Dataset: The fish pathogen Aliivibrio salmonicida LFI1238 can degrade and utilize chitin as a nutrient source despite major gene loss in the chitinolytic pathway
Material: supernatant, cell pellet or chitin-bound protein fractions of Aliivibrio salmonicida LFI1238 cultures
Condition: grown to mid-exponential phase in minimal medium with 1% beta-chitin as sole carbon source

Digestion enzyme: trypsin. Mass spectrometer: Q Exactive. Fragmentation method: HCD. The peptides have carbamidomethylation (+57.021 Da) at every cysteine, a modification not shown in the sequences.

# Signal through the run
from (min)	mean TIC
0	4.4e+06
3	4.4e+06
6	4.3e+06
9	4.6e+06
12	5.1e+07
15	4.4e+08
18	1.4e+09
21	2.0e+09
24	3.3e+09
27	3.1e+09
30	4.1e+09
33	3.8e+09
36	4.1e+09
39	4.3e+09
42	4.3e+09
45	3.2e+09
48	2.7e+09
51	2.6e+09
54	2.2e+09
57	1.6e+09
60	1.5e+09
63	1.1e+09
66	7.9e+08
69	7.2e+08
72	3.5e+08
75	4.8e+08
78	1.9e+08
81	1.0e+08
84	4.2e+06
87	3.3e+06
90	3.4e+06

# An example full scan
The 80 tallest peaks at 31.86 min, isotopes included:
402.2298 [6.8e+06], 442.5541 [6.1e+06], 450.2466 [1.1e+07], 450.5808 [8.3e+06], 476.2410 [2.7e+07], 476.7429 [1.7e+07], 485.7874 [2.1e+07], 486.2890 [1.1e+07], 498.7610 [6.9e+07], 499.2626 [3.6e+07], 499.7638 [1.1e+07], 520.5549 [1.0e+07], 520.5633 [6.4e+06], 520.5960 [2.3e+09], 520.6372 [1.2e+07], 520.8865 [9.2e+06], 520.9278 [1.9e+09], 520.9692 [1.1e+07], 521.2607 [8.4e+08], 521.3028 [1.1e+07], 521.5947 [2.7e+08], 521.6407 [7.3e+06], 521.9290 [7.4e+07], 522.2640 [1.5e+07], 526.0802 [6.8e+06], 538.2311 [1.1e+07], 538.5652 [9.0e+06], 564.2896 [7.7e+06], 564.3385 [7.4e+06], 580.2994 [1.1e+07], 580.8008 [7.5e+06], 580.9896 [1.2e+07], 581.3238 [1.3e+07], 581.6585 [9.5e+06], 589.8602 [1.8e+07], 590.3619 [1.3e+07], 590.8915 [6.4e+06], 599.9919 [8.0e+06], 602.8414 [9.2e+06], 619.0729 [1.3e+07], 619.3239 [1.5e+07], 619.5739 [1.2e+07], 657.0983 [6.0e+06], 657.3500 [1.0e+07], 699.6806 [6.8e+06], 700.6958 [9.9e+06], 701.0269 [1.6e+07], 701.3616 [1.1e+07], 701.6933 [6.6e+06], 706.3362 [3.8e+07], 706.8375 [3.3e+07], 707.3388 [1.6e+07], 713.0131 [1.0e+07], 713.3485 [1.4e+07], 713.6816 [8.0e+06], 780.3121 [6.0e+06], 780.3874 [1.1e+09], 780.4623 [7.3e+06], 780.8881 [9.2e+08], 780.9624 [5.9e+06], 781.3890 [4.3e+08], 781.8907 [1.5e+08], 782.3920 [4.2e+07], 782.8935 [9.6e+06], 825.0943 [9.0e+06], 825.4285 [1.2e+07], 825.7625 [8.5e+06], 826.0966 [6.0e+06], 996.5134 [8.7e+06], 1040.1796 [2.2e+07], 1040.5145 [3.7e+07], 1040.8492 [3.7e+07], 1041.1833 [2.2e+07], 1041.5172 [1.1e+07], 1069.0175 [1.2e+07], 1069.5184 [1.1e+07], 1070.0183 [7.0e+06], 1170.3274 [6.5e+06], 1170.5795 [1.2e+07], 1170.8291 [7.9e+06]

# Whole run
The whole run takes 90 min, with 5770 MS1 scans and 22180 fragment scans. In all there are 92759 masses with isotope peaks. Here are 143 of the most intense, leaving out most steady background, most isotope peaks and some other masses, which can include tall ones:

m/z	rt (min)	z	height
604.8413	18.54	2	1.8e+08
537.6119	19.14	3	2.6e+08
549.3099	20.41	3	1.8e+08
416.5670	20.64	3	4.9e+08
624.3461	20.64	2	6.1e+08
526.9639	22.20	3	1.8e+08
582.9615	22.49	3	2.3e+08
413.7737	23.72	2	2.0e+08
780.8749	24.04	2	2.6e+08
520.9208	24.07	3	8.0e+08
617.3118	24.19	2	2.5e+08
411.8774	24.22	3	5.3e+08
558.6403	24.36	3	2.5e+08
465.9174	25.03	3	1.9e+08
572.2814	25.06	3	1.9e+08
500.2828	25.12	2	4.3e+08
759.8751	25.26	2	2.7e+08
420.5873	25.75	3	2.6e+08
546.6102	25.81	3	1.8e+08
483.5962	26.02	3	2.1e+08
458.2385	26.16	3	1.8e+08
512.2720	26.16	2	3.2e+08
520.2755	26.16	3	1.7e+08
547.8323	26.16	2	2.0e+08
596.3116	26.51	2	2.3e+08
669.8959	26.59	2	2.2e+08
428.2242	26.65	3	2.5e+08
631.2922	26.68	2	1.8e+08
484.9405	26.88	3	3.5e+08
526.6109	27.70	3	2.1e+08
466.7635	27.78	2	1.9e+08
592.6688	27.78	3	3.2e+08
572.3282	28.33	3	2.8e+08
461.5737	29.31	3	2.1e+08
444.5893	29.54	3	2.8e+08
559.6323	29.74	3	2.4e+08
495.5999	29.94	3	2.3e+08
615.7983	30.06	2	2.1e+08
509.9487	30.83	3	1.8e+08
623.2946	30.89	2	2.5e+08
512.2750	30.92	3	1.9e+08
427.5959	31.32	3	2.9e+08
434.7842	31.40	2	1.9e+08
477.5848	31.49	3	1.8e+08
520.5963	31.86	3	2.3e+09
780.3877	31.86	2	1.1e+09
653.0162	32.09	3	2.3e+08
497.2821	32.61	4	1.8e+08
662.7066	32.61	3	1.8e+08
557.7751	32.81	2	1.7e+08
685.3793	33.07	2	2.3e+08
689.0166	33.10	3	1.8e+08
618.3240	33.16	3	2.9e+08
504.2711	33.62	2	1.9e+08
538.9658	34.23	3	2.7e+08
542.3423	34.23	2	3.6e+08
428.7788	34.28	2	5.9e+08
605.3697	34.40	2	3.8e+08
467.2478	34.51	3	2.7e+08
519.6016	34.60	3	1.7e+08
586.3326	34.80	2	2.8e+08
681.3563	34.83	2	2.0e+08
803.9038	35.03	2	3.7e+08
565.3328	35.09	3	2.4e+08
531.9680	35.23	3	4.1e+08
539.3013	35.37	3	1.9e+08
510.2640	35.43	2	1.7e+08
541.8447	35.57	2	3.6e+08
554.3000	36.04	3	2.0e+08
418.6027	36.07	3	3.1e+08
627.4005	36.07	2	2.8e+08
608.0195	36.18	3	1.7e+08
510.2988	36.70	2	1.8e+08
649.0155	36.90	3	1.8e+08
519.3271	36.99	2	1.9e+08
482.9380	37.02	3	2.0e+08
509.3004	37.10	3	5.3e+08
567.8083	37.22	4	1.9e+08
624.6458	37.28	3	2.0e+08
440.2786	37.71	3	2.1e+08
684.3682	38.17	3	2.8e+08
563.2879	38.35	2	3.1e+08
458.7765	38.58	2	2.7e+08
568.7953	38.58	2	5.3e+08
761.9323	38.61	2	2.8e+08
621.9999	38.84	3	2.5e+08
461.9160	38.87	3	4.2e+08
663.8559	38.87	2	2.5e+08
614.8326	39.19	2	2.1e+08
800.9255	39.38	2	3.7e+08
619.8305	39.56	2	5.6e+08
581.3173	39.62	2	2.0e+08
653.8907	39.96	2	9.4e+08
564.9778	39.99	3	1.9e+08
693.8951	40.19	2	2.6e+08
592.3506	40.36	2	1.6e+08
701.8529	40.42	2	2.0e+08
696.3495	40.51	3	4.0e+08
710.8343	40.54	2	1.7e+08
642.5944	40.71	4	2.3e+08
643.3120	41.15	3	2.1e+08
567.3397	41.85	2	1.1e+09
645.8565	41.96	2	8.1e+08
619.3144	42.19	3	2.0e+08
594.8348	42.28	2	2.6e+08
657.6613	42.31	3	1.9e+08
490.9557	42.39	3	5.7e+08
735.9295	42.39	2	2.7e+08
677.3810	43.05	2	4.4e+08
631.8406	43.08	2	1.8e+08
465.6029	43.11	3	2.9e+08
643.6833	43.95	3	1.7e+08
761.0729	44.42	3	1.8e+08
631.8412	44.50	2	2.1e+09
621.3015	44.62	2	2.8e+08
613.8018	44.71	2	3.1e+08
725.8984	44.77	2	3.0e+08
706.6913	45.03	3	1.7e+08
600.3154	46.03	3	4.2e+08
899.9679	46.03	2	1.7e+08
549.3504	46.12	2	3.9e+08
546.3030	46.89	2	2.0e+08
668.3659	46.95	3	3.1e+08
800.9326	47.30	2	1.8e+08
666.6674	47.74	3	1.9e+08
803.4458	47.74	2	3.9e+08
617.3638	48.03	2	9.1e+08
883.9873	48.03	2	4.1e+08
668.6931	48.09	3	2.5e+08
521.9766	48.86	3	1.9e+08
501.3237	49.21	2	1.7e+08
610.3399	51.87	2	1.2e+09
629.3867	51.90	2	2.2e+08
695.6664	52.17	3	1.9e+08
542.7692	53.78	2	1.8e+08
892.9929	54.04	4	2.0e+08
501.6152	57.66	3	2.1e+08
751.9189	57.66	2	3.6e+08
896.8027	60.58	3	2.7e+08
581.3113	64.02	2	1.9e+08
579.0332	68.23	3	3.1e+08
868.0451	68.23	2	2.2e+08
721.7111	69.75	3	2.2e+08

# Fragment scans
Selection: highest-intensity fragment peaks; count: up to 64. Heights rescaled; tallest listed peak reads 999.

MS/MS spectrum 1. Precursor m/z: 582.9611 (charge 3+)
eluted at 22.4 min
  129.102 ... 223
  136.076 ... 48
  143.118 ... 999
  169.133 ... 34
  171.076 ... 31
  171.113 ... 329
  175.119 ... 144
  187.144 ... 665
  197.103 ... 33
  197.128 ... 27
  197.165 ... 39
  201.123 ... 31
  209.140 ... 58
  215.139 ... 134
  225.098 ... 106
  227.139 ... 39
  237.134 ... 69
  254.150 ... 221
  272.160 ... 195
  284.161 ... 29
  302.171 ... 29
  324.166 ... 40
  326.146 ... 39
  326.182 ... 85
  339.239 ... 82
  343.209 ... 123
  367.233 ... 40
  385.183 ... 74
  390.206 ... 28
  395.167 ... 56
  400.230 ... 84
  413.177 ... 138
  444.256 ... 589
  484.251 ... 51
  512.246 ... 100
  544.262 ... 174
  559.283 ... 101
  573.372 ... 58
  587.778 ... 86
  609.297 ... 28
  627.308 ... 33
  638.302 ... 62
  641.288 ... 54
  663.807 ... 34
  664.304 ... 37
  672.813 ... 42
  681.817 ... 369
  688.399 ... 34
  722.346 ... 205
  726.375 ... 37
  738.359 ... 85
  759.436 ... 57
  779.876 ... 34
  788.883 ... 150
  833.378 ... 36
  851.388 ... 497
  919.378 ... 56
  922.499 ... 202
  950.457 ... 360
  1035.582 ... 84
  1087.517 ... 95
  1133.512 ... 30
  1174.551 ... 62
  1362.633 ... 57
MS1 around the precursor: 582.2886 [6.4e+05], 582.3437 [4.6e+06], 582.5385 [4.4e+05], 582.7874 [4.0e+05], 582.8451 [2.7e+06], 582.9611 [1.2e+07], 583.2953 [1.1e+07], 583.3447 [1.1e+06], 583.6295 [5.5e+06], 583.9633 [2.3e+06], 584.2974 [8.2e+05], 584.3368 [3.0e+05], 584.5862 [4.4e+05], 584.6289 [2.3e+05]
Putative peptide: GITISTSHVEYDTPAR
Probability correct: 99%
Competing matches: none
From: Elongation factor Tu (tuf, B6ENS0)
Peak assignments: 143.118 is a(2) | 187.144 is int(IT-CO) | 444.256 is y(4) | 851.388 is y(7) | 681.817 is y(12)²⁺ | 950.457 is y(8) | 171.113 is b(2) | 254.150 is b(3)-H2O | 722.346 is y(6) | 272.160 is b(3) | 544.262 is y(9)²⁺ | 788.883 is y(14)²⁺ | 175.119 is y(1) | 413.177 is int(STSH) | 215.139 is int(IT) | 343.209 is y(3) | 225.098 is int(SH) | 559.283 is y(5) | 1087.517 is y(9) | 587.778 is y(10)²⁺ | 326.182 is y(3)-NH3 | 738.359 is y(13)²⁺ | 237.134 is int(HV) | 1174.551 is y(10) | 638.302 is y(11)²⁺ | 209.140 is int(HV-CO) | 1362.633 is y(12) | 136.076 is imm. Y | 672.813 is y(12)-H2O²⁺ | 324.166 is int(SHV) | 367.233 is b(4)-H2O | 326.146 is int(TSH) | 833.378 is y(7)-H2O | 779.876 is y(14)-H2O²⁺ | 197.103 is int(SH-CO) | 201.123 is int(IS) | 284.161 is int(TIS-H2O) | 302.171 is int(TIS) | 390.206 is b(8)-H2O²⁺ | 197.128 is int(IT-H2O)
Probably co-isolated: KLYADTLIAR (2+, m/z 582.34): 573.372 is y(5) | 688.399 is y(6) | 759.436 is y(7) | 922.499 is y(8) | 1035.582 is y(9)

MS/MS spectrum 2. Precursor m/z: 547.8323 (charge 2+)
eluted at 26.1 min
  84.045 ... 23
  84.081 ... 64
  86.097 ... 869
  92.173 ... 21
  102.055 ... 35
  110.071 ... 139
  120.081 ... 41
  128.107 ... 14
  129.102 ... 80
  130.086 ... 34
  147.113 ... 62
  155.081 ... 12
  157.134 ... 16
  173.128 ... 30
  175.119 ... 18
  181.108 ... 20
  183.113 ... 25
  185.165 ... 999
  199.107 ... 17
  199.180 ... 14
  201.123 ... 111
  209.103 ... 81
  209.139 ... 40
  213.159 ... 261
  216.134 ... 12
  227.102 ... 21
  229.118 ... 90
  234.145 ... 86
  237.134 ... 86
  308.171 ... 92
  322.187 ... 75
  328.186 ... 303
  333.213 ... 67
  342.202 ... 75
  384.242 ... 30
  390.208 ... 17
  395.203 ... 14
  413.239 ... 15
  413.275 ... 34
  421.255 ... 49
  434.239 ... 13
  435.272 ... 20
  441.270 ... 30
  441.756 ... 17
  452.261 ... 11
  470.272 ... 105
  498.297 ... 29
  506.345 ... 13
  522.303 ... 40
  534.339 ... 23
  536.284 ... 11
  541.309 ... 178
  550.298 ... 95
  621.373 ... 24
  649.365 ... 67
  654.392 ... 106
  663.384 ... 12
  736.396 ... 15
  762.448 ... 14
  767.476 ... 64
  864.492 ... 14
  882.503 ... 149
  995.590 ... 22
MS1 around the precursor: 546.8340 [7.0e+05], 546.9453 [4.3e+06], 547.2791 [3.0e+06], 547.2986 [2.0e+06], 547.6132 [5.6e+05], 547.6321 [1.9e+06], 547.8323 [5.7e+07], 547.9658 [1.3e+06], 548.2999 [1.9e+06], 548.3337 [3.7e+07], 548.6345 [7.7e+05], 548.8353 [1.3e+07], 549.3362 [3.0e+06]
Putative peptide: VLDLIAHVSK
Probability correct: 99%
Competing matches: none
From: Glyceraldehyde-3-phosphate dehydrogenase (gap, B6ENP0)
Peak assignments: 185.165 is a(2) | 86.097 is imm. L/I | 328.186 is b(3) | 213.159 is b(2) | 541.309 is y(5) | 882.503 is y(8) | 110.071 is imm. H | 201.123 is int(LD-CO) | 654.392 is y(6) | 470.272 is y(4) | 308.171 is int(AHV) | 229.118 is int(LD) | 237.134 is int(HV) | 234.145 is y(2) | 209.103 is int(AH) | 129.102 is y(1)-H2O | 322.187 is int(IAH) | 342.202 is int(LDL) | 333.213 is y(3) | 84.081 is imm. K-NH3 | 767.476 is y(7) | 147.113 is y(1) | 421.255 is int(IAHV) | 209.139 is int(HV-CO) | 413.275 is a(4) | 130.086 is y(1)-NH3 | 441.270 is b(4) | 384.242 is y(7)²⁺ | 498.297 is y(9)²⁺ | 995.590 is y(9) | 181.108 is int(AH-CO) | 435.272 is int(LIAH) | 441.756 is y(8)²⁺ | 413.239 is int(DLIA) | 395.203 is int(AHVS) | 864.492 is y(8)-H2O | 762.448 is b(7) | 216.134 is y(2)-H2O | 452.261 is y(4)-H2O

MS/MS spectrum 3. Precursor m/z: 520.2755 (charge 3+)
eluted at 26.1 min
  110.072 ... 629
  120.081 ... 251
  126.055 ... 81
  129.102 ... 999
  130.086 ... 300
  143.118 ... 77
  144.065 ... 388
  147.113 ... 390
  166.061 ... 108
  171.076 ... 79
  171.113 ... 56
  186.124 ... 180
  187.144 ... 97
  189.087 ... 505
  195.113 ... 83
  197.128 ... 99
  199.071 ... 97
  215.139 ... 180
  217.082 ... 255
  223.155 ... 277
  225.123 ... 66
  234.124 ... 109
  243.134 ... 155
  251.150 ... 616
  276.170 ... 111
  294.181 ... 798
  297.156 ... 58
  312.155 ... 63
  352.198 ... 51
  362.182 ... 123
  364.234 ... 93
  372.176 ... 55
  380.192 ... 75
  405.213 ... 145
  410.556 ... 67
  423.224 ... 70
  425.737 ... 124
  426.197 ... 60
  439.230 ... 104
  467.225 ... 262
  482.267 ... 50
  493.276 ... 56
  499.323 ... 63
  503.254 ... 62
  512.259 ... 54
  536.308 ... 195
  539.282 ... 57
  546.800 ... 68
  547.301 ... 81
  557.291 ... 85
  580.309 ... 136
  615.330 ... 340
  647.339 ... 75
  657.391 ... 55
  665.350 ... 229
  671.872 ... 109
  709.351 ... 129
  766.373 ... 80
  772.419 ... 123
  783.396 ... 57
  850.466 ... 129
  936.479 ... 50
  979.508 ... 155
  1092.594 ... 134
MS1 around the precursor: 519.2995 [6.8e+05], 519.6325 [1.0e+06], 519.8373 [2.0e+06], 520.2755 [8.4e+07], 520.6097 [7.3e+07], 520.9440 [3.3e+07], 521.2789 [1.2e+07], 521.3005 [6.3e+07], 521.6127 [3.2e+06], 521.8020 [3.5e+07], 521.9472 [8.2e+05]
Putative peptide: DTLHLEGKELEFK
Probability correct: 99%
Competing matches: none
From: 30S ribosomal protein S1 (rpsA, B6EIY0)
Peak assignments: 129.102 is y(1)-H2O | 294.181 is y(2) | 110.072 is imm. H | 251.150 is int(LH) | 189.087 is a(2) | 147.113 is y(1) | 615.330 is y(10)²⁺ | 130.086 is y(1)-NH3 | 223.155 is int(LH-CO) | 467.225 is b(4) | 217.082 is b(2) | 120.081 is imm. F | 665.350 is y(5) | 536.308 is y(4) | 186.124 is int(GK) | 215.139 is int(TL) | 243.134 is int(LE) | 979.508 is y(8) | 405.213 is y(3)-H2O | 580.309 is b(5) | 1092.594 is y(9) | 850.466 is y(7) | 709.351 is b(6) | 425.737 is y(7)²⁺ | 362.182 is int(HLE-H2O) | 276.170 is y(2)-H2O | 671.872 is y(11)²⁺ | 439.230 is a(4) | 197.128 is int(TL-H2O) | 199.071 is b(2)-H2O | 187.144 is int(TL-CO) | 364.234 is int(LHL) | 547.301 is y(9)²⁺ isotope | 766.373 is b(7) | 647.339 is y(5)-H2O | 380.192 is int(HLE) | 423.224 is y(3) | 546.800 is y(9)²⁺ | 410.556 is y(10)³⁺ | 225.123 is int(LE-H2O) | 312.155 is b(3)-H2O | 503.254 is b(9)-H2O²⁺ | 493.276 is int(LHLE) | 372.176 is int(ELE) | 512.259 is b(9)²⁺ | 352.198 is int(TLH)

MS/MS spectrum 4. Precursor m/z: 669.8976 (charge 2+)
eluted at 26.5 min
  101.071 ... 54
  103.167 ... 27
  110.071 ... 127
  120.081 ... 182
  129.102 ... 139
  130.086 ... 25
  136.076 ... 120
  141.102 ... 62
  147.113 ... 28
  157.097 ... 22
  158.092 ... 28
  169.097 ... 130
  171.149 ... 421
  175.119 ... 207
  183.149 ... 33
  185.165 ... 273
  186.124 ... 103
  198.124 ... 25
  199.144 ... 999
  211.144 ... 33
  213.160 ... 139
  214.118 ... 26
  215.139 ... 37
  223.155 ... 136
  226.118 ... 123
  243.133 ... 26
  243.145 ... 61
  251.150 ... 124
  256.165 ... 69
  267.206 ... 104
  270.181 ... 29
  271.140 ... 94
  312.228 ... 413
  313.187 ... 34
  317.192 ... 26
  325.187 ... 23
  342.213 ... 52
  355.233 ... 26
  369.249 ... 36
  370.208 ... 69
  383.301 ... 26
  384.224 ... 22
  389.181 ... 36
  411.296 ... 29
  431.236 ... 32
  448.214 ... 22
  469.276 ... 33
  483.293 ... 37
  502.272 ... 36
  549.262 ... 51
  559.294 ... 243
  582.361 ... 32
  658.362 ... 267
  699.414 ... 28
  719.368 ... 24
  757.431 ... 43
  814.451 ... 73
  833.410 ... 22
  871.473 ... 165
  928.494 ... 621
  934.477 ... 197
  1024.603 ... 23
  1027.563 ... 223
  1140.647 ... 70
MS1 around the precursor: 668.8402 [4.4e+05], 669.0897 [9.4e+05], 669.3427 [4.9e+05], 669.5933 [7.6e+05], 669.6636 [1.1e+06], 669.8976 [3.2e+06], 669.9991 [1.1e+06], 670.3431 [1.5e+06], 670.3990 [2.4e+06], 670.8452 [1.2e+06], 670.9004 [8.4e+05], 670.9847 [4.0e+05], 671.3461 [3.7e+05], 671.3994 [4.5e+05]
Putative peptide: VVIVGGGVVGANAAR
Probability correct: 99%
Competing matches: none
From: Alanine dehydrogenase (aladh, B6ENN0)
Peak assignments: 199.144 is b(2) | 928.494 is y(11) | 171.149 is a(2) | 312.228 is b(3) | 185.165 is int(VI-CO) | 658.362 is y(7) | 559.294 is y(6) | 1027.563 is y(12) | 175.119 is y(1) | 871.473 is y(10) | 129.102 is int(VG-CO) | 213.160 is int(VI) | 271.140 is int(VGGG) | 814.451 is y(9) | 1140.647 is y(13) | 256.165 is int(GVV) | 757.431 is y(8) | 502.272 is y(5) | 369.249 is int(VIVG) | 313.187 is int(GGVV) | 582.361 is b(7) | 431.236 is y(4) | 411.296 is b(4) | 270.181 is int(IVG) | 158.092 is y(1)-NH3 | 317.192 is y(3) | 214.118 is int(VGG) | 383.301 is a(4) | 157.097 is int(VG)

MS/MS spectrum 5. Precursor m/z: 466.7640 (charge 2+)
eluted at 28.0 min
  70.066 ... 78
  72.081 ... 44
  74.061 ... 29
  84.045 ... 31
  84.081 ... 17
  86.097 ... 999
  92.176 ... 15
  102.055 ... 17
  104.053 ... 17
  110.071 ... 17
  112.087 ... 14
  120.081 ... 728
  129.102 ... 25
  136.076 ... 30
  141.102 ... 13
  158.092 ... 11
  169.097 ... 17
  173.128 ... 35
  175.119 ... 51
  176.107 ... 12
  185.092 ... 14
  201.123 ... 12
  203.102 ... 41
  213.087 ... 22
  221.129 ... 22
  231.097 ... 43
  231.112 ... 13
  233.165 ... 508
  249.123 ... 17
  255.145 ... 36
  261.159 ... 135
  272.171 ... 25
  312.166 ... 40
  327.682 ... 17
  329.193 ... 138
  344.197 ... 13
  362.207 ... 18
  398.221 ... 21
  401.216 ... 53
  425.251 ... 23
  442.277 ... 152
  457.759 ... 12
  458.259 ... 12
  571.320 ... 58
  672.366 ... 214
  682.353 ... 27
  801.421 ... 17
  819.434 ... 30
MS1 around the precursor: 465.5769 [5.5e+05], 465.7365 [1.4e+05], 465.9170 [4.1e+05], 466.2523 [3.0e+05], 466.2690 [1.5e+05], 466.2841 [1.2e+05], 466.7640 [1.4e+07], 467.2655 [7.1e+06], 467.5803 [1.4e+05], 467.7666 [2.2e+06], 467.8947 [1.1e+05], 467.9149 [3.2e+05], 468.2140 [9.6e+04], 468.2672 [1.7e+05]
Putative peptide: LFTELGPR
Probability correct: 99%
Competing matches: none
From: Large ribosomal subunit protein bL17 (rplQ, B6EPV0)
Peak assignments: 86.097 is imm. L/I | 120.081 is imm. F | 233.165 is a(2) | 672.366 is y(6) | 442.277 is y(4) | 329.193 is y(3) | 261.159 is b(2) | 70.066 is imm. P | 571.320 is y(5) | 401.216 is y(7)-H2O²⁺ | 175.119 is y(1) | 231.097 is int(TE) | 203.102 is int(TE-CO) | 312.166 is y(3)-NH3 | 255.145 is y(2)-NH3 | 84.045 is imm. E-H2O | 819.434 is y(7) | 74.061 is imm. T | 272.171 is y(2) | 425.251 is y(4)-NH3 | 213.087 is int(TE-H2O) | 221.129 is int(FT-CO) | 362.207 is b(3) | 249.123 is int(FT) | 801.421 is y(7)-H2O | 327.682 is y(6)-H2O²⁺ | 102.055 is imm. E | 112.087 is imm. R-NH3 | 231.112 is int(FT-H2O) | 344.197 is b(3)-H2O | 458.259 is parent-H2O²⁺ isotope | 457.759 is parent-H2O²⁺ | 158.092 is y(1)-NH3

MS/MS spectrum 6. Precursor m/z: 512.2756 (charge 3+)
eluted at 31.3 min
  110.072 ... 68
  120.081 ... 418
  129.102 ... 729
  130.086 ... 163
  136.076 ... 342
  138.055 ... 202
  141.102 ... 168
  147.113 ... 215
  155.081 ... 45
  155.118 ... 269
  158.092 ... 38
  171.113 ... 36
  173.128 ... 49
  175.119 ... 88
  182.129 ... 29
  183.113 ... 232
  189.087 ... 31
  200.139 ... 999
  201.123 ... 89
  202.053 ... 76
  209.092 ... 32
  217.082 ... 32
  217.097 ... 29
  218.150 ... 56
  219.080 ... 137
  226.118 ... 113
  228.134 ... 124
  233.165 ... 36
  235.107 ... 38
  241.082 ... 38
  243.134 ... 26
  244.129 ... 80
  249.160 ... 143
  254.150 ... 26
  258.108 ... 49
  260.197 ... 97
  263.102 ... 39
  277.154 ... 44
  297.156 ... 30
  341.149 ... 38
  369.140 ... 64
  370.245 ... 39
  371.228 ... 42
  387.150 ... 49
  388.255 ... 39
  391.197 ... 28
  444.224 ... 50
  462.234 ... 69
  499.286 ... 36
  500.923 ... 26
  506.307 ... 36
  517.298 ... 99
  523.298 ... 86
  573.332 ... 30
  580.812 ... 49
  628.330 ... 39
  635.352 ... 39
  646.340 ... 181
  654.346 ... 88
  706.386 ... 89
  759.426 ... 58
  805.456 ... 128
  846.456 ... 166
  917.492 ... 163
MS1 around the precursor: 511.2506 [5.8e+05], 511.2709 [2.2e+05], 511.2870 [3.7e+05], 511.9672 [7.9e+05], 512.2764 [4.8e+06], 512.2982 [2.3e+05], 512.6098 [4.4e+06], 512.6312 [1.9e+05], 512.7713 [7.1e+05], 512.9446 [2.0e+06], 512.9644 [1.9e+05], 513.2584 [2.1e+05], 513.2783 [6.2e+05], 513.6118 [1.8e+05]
Putative peptide: NIFDKASIEEQLK
Probability correct: 99%
Competing matches: none
From: PTS system, lactose/cellobiose specific IIB subunit (VSAL_II0823, B6ES91)
Peak assignments: 200.139 is a(2) | 129.102 is y(1)-H2O | 120.081 is imm. F | 183.113 is int(SI-H2O) | 147.113 is y(1) | 646.340 is y(5) | 846.456 is y(7) | 130.086 is y(1)-NH3 | 917.492 is y(8) | 228.134 is b(2) | 517.298 is y(4) | 260.197 is y(2) | 201.123 is int(SI) | 654.346 is y(11)²⁺ | 523.298 is y(9)²⁺ | 244.129 is int(DK) | 462.234 is int(FDKA) | 369.140 is int(EEQ-H2O) | 759.426 is y(6) | 173.128 is int(SI-CO) | 580.812 is y(10)²⁺ | 387.150 is int(EEQ) | 258.108 is int(EQ) | 371.228 is y(3)-NH3 | 263.102 is int(FD) | 628.330 is y(5)-H2O | 388.255 is y(3) | 370.245 is y(3)-H2O | 235.107 is int(FD-CO) | 499.286 is y(4)-H2O | 391.197 is int(FDK) | 243.134 is int(IE)

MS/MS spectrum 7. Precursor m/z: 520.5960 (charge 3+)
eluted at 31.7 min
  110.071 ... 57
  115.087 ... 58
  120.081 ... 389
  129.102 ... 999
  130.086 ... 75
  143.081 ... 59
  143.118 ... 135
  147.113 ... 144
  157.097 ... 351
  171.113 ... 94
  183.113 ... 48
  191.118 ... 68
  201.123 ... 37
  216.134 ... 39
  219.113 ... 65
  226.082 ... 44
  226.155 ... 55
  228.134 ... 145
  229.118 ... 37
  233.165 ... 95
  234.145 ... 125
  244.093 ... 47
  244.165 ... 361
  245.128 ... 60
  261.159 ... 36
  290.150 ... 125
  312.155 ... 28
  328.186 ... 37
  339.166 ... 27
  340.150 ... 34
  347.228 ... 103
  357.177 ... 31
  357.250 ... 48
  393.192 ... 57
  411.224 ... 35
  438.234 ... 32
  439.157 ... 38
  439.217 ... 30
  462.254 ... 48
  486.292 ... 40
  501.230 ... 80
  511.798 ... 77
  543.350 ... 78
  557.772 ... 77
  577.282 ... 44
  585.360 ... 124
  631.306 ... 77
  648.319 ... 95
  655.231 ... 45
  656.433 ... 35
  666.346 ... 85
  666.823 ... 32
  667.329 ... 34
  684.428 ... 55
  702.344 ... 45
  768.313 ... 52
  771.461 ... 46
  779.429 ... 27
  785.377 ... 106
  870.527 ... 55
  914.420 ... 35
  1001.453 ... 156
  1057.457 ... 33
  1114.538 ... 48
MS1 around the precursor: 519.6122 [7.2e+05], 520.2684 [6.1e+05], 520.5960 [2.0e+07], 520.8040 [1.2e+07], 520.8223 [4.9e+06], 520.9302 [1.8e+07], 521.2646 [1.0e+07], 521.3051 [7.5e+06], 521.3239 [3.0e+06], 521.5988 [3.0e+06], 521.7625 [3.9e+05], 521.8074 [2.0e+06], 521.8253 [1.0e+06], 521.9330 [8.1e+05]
Putative peptide: GVAAFLSEHADDLSK
Probability correct: 99%
Competing matches: none
From: Thioredoxin peroxidase (VSAL_I2441, B6EK71)
Peak assignments: 129.102 is a(2) | 120.081 is imm. F | 157.097 is b(2) | 1001.453 is y(9) | 228.134 is b(3) | 147.113 is y(1) | 143.118 is int(VA-CO) | 234.145 is y(2) | 290.150 is int(AAF) | 785.377 is y(7) | 347.228 is y(3) | 648.319 is y(6) | 233.165 is int(FL-CO) | 171.113 is int(VA) | 501.230 is y(9)²⁺ | 631.306 is y(11)²⁺ | 557.772 is y(10)²⁺ | 130.086 is y(1)-NH3 | 191.118 is int(AF-CO) | 219.113 is int(AF) | 143.081 is int(AA) | 115.087 is int(AA-CO) | 393.192 is y(7)²⁺ | 110.071 is imm. H | 1114.538 is y(10) | 183.113 is int(LS-H2O) | 462.254 is y(4) | 702.344 is y(13)²⁺ | 577.282 is y(5) | 216.134 is y(2)-H2O | 439.157 is int(HADD) | 229.118 is int(DL) | 201.123 is int(LS) | 261.159 is int(FL) | 914.420 is y(8) | 667.329 is y(12)²⁺ isotope | 666.823 is y(12)²⁺

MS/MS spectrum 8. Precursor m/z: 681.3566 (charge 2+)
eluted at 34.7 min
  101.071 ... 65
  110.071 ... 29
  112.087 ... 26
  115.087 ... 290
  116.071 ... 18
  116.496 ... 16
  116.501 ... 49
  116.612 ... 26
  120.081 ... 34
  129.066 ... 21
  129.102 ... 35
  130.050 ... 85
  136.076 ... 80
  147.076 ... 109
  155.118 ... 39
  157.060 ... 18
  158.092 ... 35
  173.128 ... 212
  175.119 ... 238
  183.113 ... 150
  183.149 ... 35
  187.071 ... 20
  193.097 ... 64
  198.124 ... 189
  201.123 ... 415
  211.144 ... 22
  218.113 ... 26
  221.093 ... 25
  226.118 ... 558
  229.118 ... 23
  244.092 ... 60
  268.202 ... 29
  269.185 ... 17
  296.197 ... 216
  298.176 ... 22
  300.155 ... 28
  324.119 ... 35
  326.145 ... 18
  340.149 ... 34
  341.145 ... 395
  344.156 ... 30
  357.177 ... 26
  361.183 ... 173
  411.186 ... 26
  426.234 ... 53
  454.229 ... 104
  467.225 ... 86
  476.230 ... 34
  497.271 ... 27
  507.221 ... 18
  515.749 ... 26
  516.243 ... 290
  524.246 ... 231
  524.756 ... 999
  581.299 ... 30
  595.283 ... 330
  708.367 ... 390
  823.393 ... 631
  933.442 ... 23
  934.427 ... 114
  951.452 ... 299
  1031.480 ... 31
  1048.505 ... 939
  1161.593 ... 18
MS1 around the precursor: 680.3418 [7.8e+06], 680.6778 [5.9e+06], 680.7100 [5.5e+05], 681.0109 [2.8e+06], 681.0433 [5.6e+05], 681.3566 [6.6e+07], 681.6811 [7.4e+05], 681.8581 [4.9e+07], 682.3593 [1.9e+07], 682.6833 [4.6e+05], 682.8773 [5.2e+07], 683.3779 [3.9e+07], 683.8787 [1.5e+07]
Putative peptide: LSIPQDLAYGER
Probability correct: 99%
Competing matches: none
From: Peptidyl-prolyl cis-trans isomerase (fklB, B6ELM8)
Peak assignments: 524.756 is y(9)²⁺ | 1048.505 is y(9) | 823.393 is y(7) | 226.118 is int(PQ) | 201.123 is b(2) | 341.145 is int(PQD) | 708.367 is y(6) | 595.283 is y(5) | 951.452 is y(8) | 516.243 is y(9)-NH3²⁺ | 175.119 is y(1) | 524.246 is y(4) | 296.197 is b(3)-H2O | 173.128 is a(2) | 198.124 is int(PQ-CO) | 361.183 is y(3) | 183.113 is b(2)-H2O | 934.427 is y(8)-NH3 | 454.229 is int(IPQD) | 467.225 is y(8)-H2O²⁺ | 136.076 is imm. Y | 101.071 is imm. Q | 193.097 is int(YG-CO) | 244.092 is int(QD) | 426.234 is int(SIPQ) | 183.149 is int(IP-CO) | 158.092 is y(1)-NH3 | 476.230 is y(8)²⁺ | 1031.480 is y(9)-NH3 | 581.299 is y(10)²⁺ | 344.156 is y(3)-NH3 | 300.155 is int(DLA) | 112.087 is imm. R-NH3 | 515.749 is y(9)-H2O²⁺ | 357.177 is int(QDL) | 221.093 is int(YG) | 229.118 is int(DL) | 933.442 is y(8)-H2O | 298.176 is int(SIP) | 211.144 is int(IP) | 187.071 is int(GE) | 1161.593 is y(10) | 507.221 is y(4)-NH3

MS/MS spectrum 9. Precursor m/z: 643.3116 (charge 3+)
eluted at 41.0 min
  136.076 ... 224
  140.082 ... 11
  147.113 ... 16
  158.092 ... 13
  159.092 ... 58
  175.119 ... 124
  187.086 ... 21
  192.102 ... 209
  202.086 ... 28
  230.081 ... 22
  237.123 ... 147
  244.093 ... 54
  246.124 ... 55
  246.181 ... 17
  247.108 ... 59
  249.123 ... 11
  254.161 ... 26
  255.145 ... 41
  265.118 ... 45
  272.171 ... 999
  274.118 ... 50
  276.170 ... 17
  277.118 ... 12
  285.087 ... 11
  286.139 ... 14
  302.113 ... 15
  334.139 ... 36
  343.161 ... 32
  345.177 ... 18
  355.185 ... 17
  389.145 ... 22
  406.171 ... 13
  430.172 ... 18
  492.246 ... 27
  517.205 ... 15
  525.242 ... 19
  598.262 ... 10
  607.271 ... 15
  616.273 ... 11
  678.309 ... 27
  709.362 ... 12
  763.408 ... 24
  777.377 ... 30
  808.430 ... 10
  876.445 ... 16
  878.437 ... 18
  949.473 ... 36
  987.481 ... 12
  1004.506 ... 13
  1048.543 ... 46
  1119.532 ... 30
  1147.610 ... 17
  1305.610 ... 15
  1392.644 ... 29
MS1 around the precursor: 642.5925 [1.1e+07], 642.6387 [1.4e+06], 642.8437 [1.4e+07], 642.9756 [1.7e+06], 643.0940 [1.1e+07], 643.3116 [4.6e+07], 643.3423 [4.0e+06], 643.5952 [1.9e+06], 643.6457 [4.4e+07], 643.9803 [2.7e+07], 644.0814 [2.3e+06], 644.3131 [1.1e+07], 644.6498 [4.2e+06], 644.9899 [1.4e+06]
Putative peptide: YTSWDQVVADFKTDPR
Probability correct: 99%
Competing matches: none
From: Exported protein (VSAL_I2192, B6EIK7)
Peak assignments: 272.171 is y(2) | 136.076 is imm. Y | 237.123 is a(2) | 175.119 is y(1) | 247.108 is b(2)-H2O | 159.092 is imm. W | 246.124 is int(SW-CO) | 244.093 is int(DQ) | 274.118 is int(SW) | 1048.543 is y(9) | 265.118 is b(2) | 255.145 is y(2)-NH3 | 334.139 is b(3)-H2O | 949.473 is y(8) | 343.161 is int(DQV) | 492.246 is int(DFKT) | 254.161 is y(2)-H2O | 763.408 is y(6) | 389.145 is int(SWD) | 345.177 is int(KTD) | 878.437 is y(7) | 430.172 is int(WDQ) | 276.170 is int(FK) | 1147.610 is y(10) | 517.205 is int(SWDQ) | 302.113 is int(WD) | 286.139 is int(VAD) | 158.092 is y(1)-NH3

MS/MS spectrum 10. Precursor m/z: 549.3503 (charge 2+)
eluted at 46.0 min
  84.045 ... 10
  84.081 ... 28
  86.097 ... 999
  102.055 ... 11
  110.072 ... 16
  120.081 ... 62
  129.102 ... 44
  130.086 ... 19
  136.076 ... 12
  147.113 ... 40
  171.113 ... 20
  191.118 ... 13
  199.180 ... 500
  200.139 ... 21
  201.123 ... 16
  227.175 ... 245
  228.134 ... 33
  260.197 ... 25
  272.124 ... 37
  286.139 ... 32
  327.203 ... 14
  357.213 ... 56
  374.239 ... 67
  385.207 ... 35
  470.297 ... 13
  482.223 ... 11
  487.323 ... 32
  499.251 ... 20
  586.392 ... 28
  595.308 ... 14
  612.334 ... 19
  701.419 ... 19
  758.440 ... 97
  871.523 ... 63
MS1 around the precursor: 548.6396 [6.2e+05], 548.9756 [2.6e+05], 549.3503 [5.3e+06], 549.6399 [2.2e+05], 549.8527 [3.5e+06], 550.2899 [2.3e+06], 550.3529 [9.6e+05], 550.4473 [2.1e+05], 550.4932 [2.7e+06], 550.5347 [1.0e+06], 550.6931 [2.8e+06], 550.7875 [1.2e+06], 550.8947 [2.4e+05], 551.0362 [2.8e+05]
Putative peptide: LLIGDVINIK
Probability correct: 99%
Competing matches: none
From: Cell wall lytic enzyme (VSAL_I1622, B6EMC4)
Peak assignments: 86.097 is imm. L/I | 199.180 is a(2) | 227.175 is b(2) | 758.440 is y(7) | 374.239 is y(3) | 871.523 is y(8) | 357.213 is y(3)-NH3 | 129.102 is y(1)-H2O | 147.113 is y(1) | 272.124 is int(GDV) | 385.207 is int(IGDV) | 228.134 is int(IN) | 487.323 is y(4) | 286.139 is int(IGD) | 84.081 is imm. K-NH3 | 586.392 is y(5) | 260.197 is y(2) | 200.139 is int(IN-CO) | 171.113 is int(IG) | 701.419 is y(6) | 130.086 is y(1)-NH3 | 327.203 is int(VIN) | 470.297 is y(4)-NH3

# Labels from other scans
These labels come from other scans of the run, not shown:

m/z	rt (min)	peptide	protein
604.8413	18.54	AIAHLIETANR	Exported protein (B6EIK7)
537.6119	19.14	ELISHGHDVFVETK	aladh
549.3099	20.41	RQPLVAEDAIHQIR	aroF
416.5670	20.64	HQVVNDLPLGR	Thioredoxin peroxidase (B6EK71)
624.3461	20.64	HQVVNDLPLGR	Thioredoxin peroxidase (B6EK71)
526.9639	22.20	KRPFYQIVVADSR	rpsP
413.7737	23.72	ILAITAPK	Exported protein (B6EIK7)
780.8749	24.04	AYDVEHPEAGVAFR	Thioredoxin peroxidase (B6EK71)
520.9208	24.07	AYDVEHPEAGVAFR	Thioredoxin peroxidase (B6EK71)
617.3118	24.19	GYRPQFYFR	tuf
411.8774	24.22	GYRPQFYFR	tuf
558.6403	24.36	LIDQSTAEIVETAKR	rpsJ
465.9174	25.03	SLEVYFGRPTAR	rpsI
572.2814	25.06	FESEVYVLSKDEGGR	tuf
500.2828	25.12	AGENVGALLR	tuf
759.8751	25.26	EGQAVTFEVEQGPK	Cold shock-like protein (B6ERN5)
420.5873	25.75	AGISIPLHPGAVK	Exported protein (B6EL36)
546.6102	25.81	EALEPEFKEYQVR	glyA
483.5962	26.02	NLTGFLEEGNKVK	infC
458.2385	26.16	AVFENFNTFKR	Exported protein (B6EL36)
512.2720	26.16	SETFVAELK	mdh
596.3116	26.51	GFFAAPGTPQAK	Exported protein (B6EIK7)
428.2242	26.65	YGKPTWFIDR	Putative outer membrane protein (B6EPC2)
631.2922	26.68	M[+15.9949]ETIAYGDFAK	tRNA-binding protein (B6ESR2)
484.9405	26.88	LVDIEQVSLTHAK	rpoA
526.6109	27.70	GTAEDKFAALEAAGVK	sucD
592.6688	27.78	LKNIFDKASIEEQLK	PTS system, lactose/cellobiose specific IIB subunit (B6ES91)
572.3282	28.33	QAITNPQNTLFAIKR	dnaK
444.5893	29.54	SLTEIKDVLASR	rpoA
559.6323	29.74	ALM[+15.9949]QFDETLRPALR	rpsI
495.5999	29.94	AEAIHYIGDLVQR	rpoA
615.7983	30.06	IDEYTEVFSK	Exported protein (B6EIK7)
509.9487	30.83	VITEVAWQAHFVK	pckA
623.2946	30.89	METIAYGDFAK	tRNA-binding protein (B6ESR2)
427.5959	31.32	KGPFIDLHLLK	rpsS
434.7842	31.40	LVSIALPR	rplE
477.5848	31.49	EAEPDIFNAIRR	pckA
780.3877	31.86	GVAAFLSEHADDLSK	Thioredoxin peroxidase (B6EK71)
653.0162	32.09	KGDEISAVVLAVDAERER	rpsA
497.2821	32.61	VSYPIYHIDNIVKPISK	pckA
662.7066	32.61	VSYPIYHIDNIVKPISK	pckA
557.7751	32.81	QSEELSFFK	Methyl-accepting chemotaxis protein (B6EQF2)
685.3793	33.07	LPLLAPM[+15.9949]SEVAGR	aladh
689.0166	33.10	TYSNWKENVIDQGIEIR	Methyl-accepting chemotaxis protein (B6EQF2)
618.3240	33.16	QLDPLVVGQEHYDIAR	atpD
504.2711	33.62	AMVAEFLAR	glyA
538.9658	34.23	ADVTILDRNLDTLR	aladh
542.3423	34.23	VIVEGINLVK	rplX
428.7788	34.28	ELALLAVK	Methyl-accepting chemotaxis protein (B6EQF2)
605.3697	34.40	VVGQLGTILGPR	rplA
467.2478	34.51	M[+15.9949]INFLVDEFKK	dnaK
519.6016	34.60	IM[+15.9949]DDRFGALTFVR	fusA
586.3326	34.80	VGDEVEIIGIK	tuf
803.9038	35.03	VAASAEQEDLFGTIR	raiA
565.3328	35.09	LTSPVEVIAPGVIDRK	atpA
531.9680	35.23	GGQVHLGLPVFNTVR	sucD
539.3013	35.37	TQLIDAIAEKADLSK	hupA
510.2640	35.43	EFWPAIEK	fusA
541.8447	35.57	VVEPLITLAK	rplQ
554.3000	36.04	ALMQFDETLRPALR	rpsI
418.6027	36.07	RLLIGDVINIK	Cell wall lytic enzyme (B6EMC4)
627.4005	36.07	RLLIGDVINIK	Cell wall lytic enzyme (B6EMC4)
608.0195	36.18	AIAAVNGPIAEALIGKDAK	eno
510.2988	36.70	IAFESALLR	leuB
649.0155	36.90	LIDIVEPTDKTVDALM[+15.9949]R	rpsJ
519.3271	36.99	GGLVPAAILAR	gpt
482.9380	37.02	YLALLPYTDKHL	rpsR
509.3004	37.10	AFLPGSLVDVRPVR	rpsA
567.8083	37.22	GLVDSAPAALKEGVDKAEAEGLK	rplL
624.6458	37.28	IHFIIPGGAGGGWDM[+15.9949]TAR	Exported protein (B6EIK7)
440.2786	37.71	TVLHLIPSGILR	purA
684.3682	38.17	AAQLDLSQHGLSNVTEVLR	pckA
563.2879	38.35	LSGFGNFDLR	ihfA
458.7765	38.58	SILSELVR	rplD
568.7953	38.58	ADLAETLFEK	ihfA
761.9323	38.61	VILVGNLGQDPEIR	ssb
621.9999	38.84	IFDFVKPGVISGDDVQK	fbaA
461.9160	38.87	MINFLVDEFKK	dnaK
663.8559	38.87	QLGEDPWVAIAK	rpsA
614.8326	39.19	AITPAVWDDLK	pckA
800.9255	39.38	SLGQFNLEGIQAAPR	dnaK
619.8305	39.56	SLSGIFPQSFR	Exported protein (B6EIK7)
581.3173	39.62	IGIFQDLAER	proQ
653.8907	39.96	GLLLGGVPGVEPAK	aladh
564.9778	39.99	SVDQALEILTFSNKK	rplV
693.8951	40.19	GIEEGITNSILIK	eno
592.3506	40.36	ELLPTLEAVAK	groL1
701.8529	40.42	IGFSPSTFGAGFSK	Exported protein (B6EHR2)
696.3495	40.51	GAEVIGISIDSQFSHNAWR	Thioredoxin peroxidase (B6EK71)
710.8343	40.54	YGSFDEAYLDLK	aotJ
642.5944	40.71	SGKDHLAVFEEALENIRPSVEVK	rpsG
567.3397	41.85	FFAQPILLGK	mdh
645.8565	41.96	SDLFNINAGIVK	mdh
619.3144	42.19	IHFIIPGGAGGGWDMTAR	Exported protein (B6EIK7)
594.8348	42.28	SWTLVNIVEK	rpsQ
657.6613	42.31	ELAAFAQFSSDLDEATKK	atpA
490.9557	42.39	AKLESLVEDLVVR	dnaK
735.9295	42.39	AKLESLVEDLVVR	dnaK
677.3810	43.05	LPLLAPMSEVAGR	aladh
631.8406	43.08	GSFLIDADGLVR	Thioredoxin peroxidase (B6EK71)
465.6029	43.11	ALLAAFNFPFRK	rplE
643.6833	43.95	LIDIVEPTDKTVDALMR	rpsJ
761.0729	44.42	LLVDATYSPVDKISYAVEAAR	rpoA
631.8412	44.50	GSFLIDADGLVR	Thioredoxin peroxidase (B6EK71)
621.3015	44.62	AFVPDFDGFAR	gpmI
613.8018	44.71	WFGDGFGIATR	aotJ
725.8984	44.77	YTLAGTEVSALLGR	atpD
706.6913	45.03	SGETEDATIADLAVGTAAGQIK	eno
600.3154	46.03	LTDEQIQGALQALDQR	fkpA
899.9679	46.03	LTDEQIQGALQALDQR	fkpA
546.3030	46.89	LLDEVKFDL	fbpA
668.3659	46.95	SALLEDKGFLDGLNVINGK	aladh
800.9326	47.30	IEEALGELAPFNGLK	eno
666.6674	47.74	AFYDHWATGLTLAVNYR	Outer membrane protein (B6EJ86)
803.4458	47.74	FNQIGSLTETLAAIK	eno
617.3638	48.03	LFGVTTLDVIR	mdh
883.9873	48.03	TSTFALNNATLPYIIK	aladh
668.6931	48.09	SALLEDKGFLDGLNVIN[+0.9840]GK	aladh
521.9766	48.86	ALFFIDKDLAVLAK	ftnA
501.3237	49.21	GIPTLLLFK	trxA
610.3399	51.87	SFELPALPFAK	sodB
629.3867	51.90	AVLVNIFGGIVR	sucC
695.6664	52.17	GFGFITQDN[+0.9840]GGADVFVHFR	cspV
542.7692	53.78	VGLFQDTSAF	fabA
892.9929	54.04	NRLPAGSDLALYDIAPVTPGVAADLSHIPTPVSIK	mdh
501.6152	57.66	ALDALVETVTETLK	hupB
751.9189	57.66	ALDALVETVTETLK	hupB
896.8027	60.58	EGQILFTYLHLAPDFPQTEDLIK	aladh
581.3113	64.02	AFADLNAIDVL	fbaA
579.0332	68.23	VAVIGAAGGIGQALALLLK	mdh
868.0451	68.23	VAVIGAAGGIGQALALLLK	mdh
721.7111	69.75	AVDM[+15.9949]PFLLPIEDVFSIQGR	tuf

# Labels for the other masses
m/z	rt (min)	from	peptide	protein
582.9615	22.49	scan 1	GITISTSHVEYDTPAR	tuf
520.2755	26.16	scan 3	DTLHLEGKELEFK	rpsA
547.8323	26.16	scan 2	VLDLIAHVSK	gap
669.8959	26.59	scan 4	VVIVGGGVVGANAAR	aladh
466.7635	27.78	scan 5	LFTELGPR	rplQ
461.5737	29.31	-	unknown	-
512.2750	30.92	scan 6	NIFDKASIEEQLK	PTS system, lactose/cellobiose specific IIB subunit (B6ES91)
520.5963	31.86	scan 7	GVAAFLSEHADDLSK	Thioredoxin peroxidase (B6EK71)
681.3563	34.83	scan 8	LSIPQDLAYGER	fklB
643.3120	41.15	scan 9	YTSWDQVVADFKTDPR	Exported protein (B6EIK7)
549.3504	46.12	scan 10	LLIGDVINIK	Cell wall lytic enzyme (B6EMC4)

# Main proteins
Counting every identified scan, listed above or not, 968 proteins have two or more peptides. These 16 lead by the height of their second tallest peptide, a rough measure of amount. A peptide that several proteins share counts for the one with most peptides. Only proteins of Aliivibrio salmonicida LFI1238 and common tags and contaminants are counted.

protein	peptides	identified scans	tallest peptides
Thioredoxin peroxidase (VSAL_I2441, B6EK71)	24	213	2.3e+09 2.1e+09 8.0e+08
Malate dehydrogenase (mdh, B6EL39)	32	243	1.1e+09 9.1e+08 8.1e+08
Alanine dehydrogenase (aladh, B6ENN0)	30	168	9.4e+08 4.4e+08 4.1e+08
Elongation factor Tu (tuf, B6ENS0)	37	216	5.3e+08 4.3e+08 2.8e+08
Chaperone protein DnaK (dnaK, B6EKA1)	47	185	5.7e+08 4.2e+08 3.7e+08
Cell wall lytic enzyme (VSAL_I1622, B6EMC4)	16	52	3.9e+08 3.1e+08 1.2e+08
Integration host factor subunit alpha (ihfA, B6EN06)	15	38	5.3e+08 3.1e+08 6.5e+07
ATP synthase subunit beta (atpD, B6EHG4)	30	106	3.0e+08 3.0e+08 2.9e+08
Methyl-accepting chemotaxis protein (VSAL_II0170, B6EQF2)	31	121	5.9e+08 2.8e+08 1.8e+08
DNA-directed RNA polymerase subunit alpha (rpoA, B6EPU9)	32	109	3.5e+08 2.8e+08 2.3e+08
Enolase (eno, B6EKL8)	20	112	3.9e+08 2.6e+08 1.8e+08
30S ribosomal protein S1 (rpsA, B6EIY0)	40	162	5.3e+08 2.5e+08 2.3e+08
Superoxide dismutase (sodB, B6ENP9)	11	82	1.2e+09 2.5e+08 1.7e+08
Exported protein (VSAL_I2192, B6EIK7)	32	184	5.6e+08 2.3e+08 2.1e+08
Phosphoenolpyruvate carboxykinase (ATP) (pckA, B6EGP7)	42	152	2.8e+08 2.1e+08 1.8e+08
Succinate--CoA ligase [ADP-forming] subunit alpha (sucD, B6EHV7)	16	65	4.1e+08 2.1e+08 7.9e+07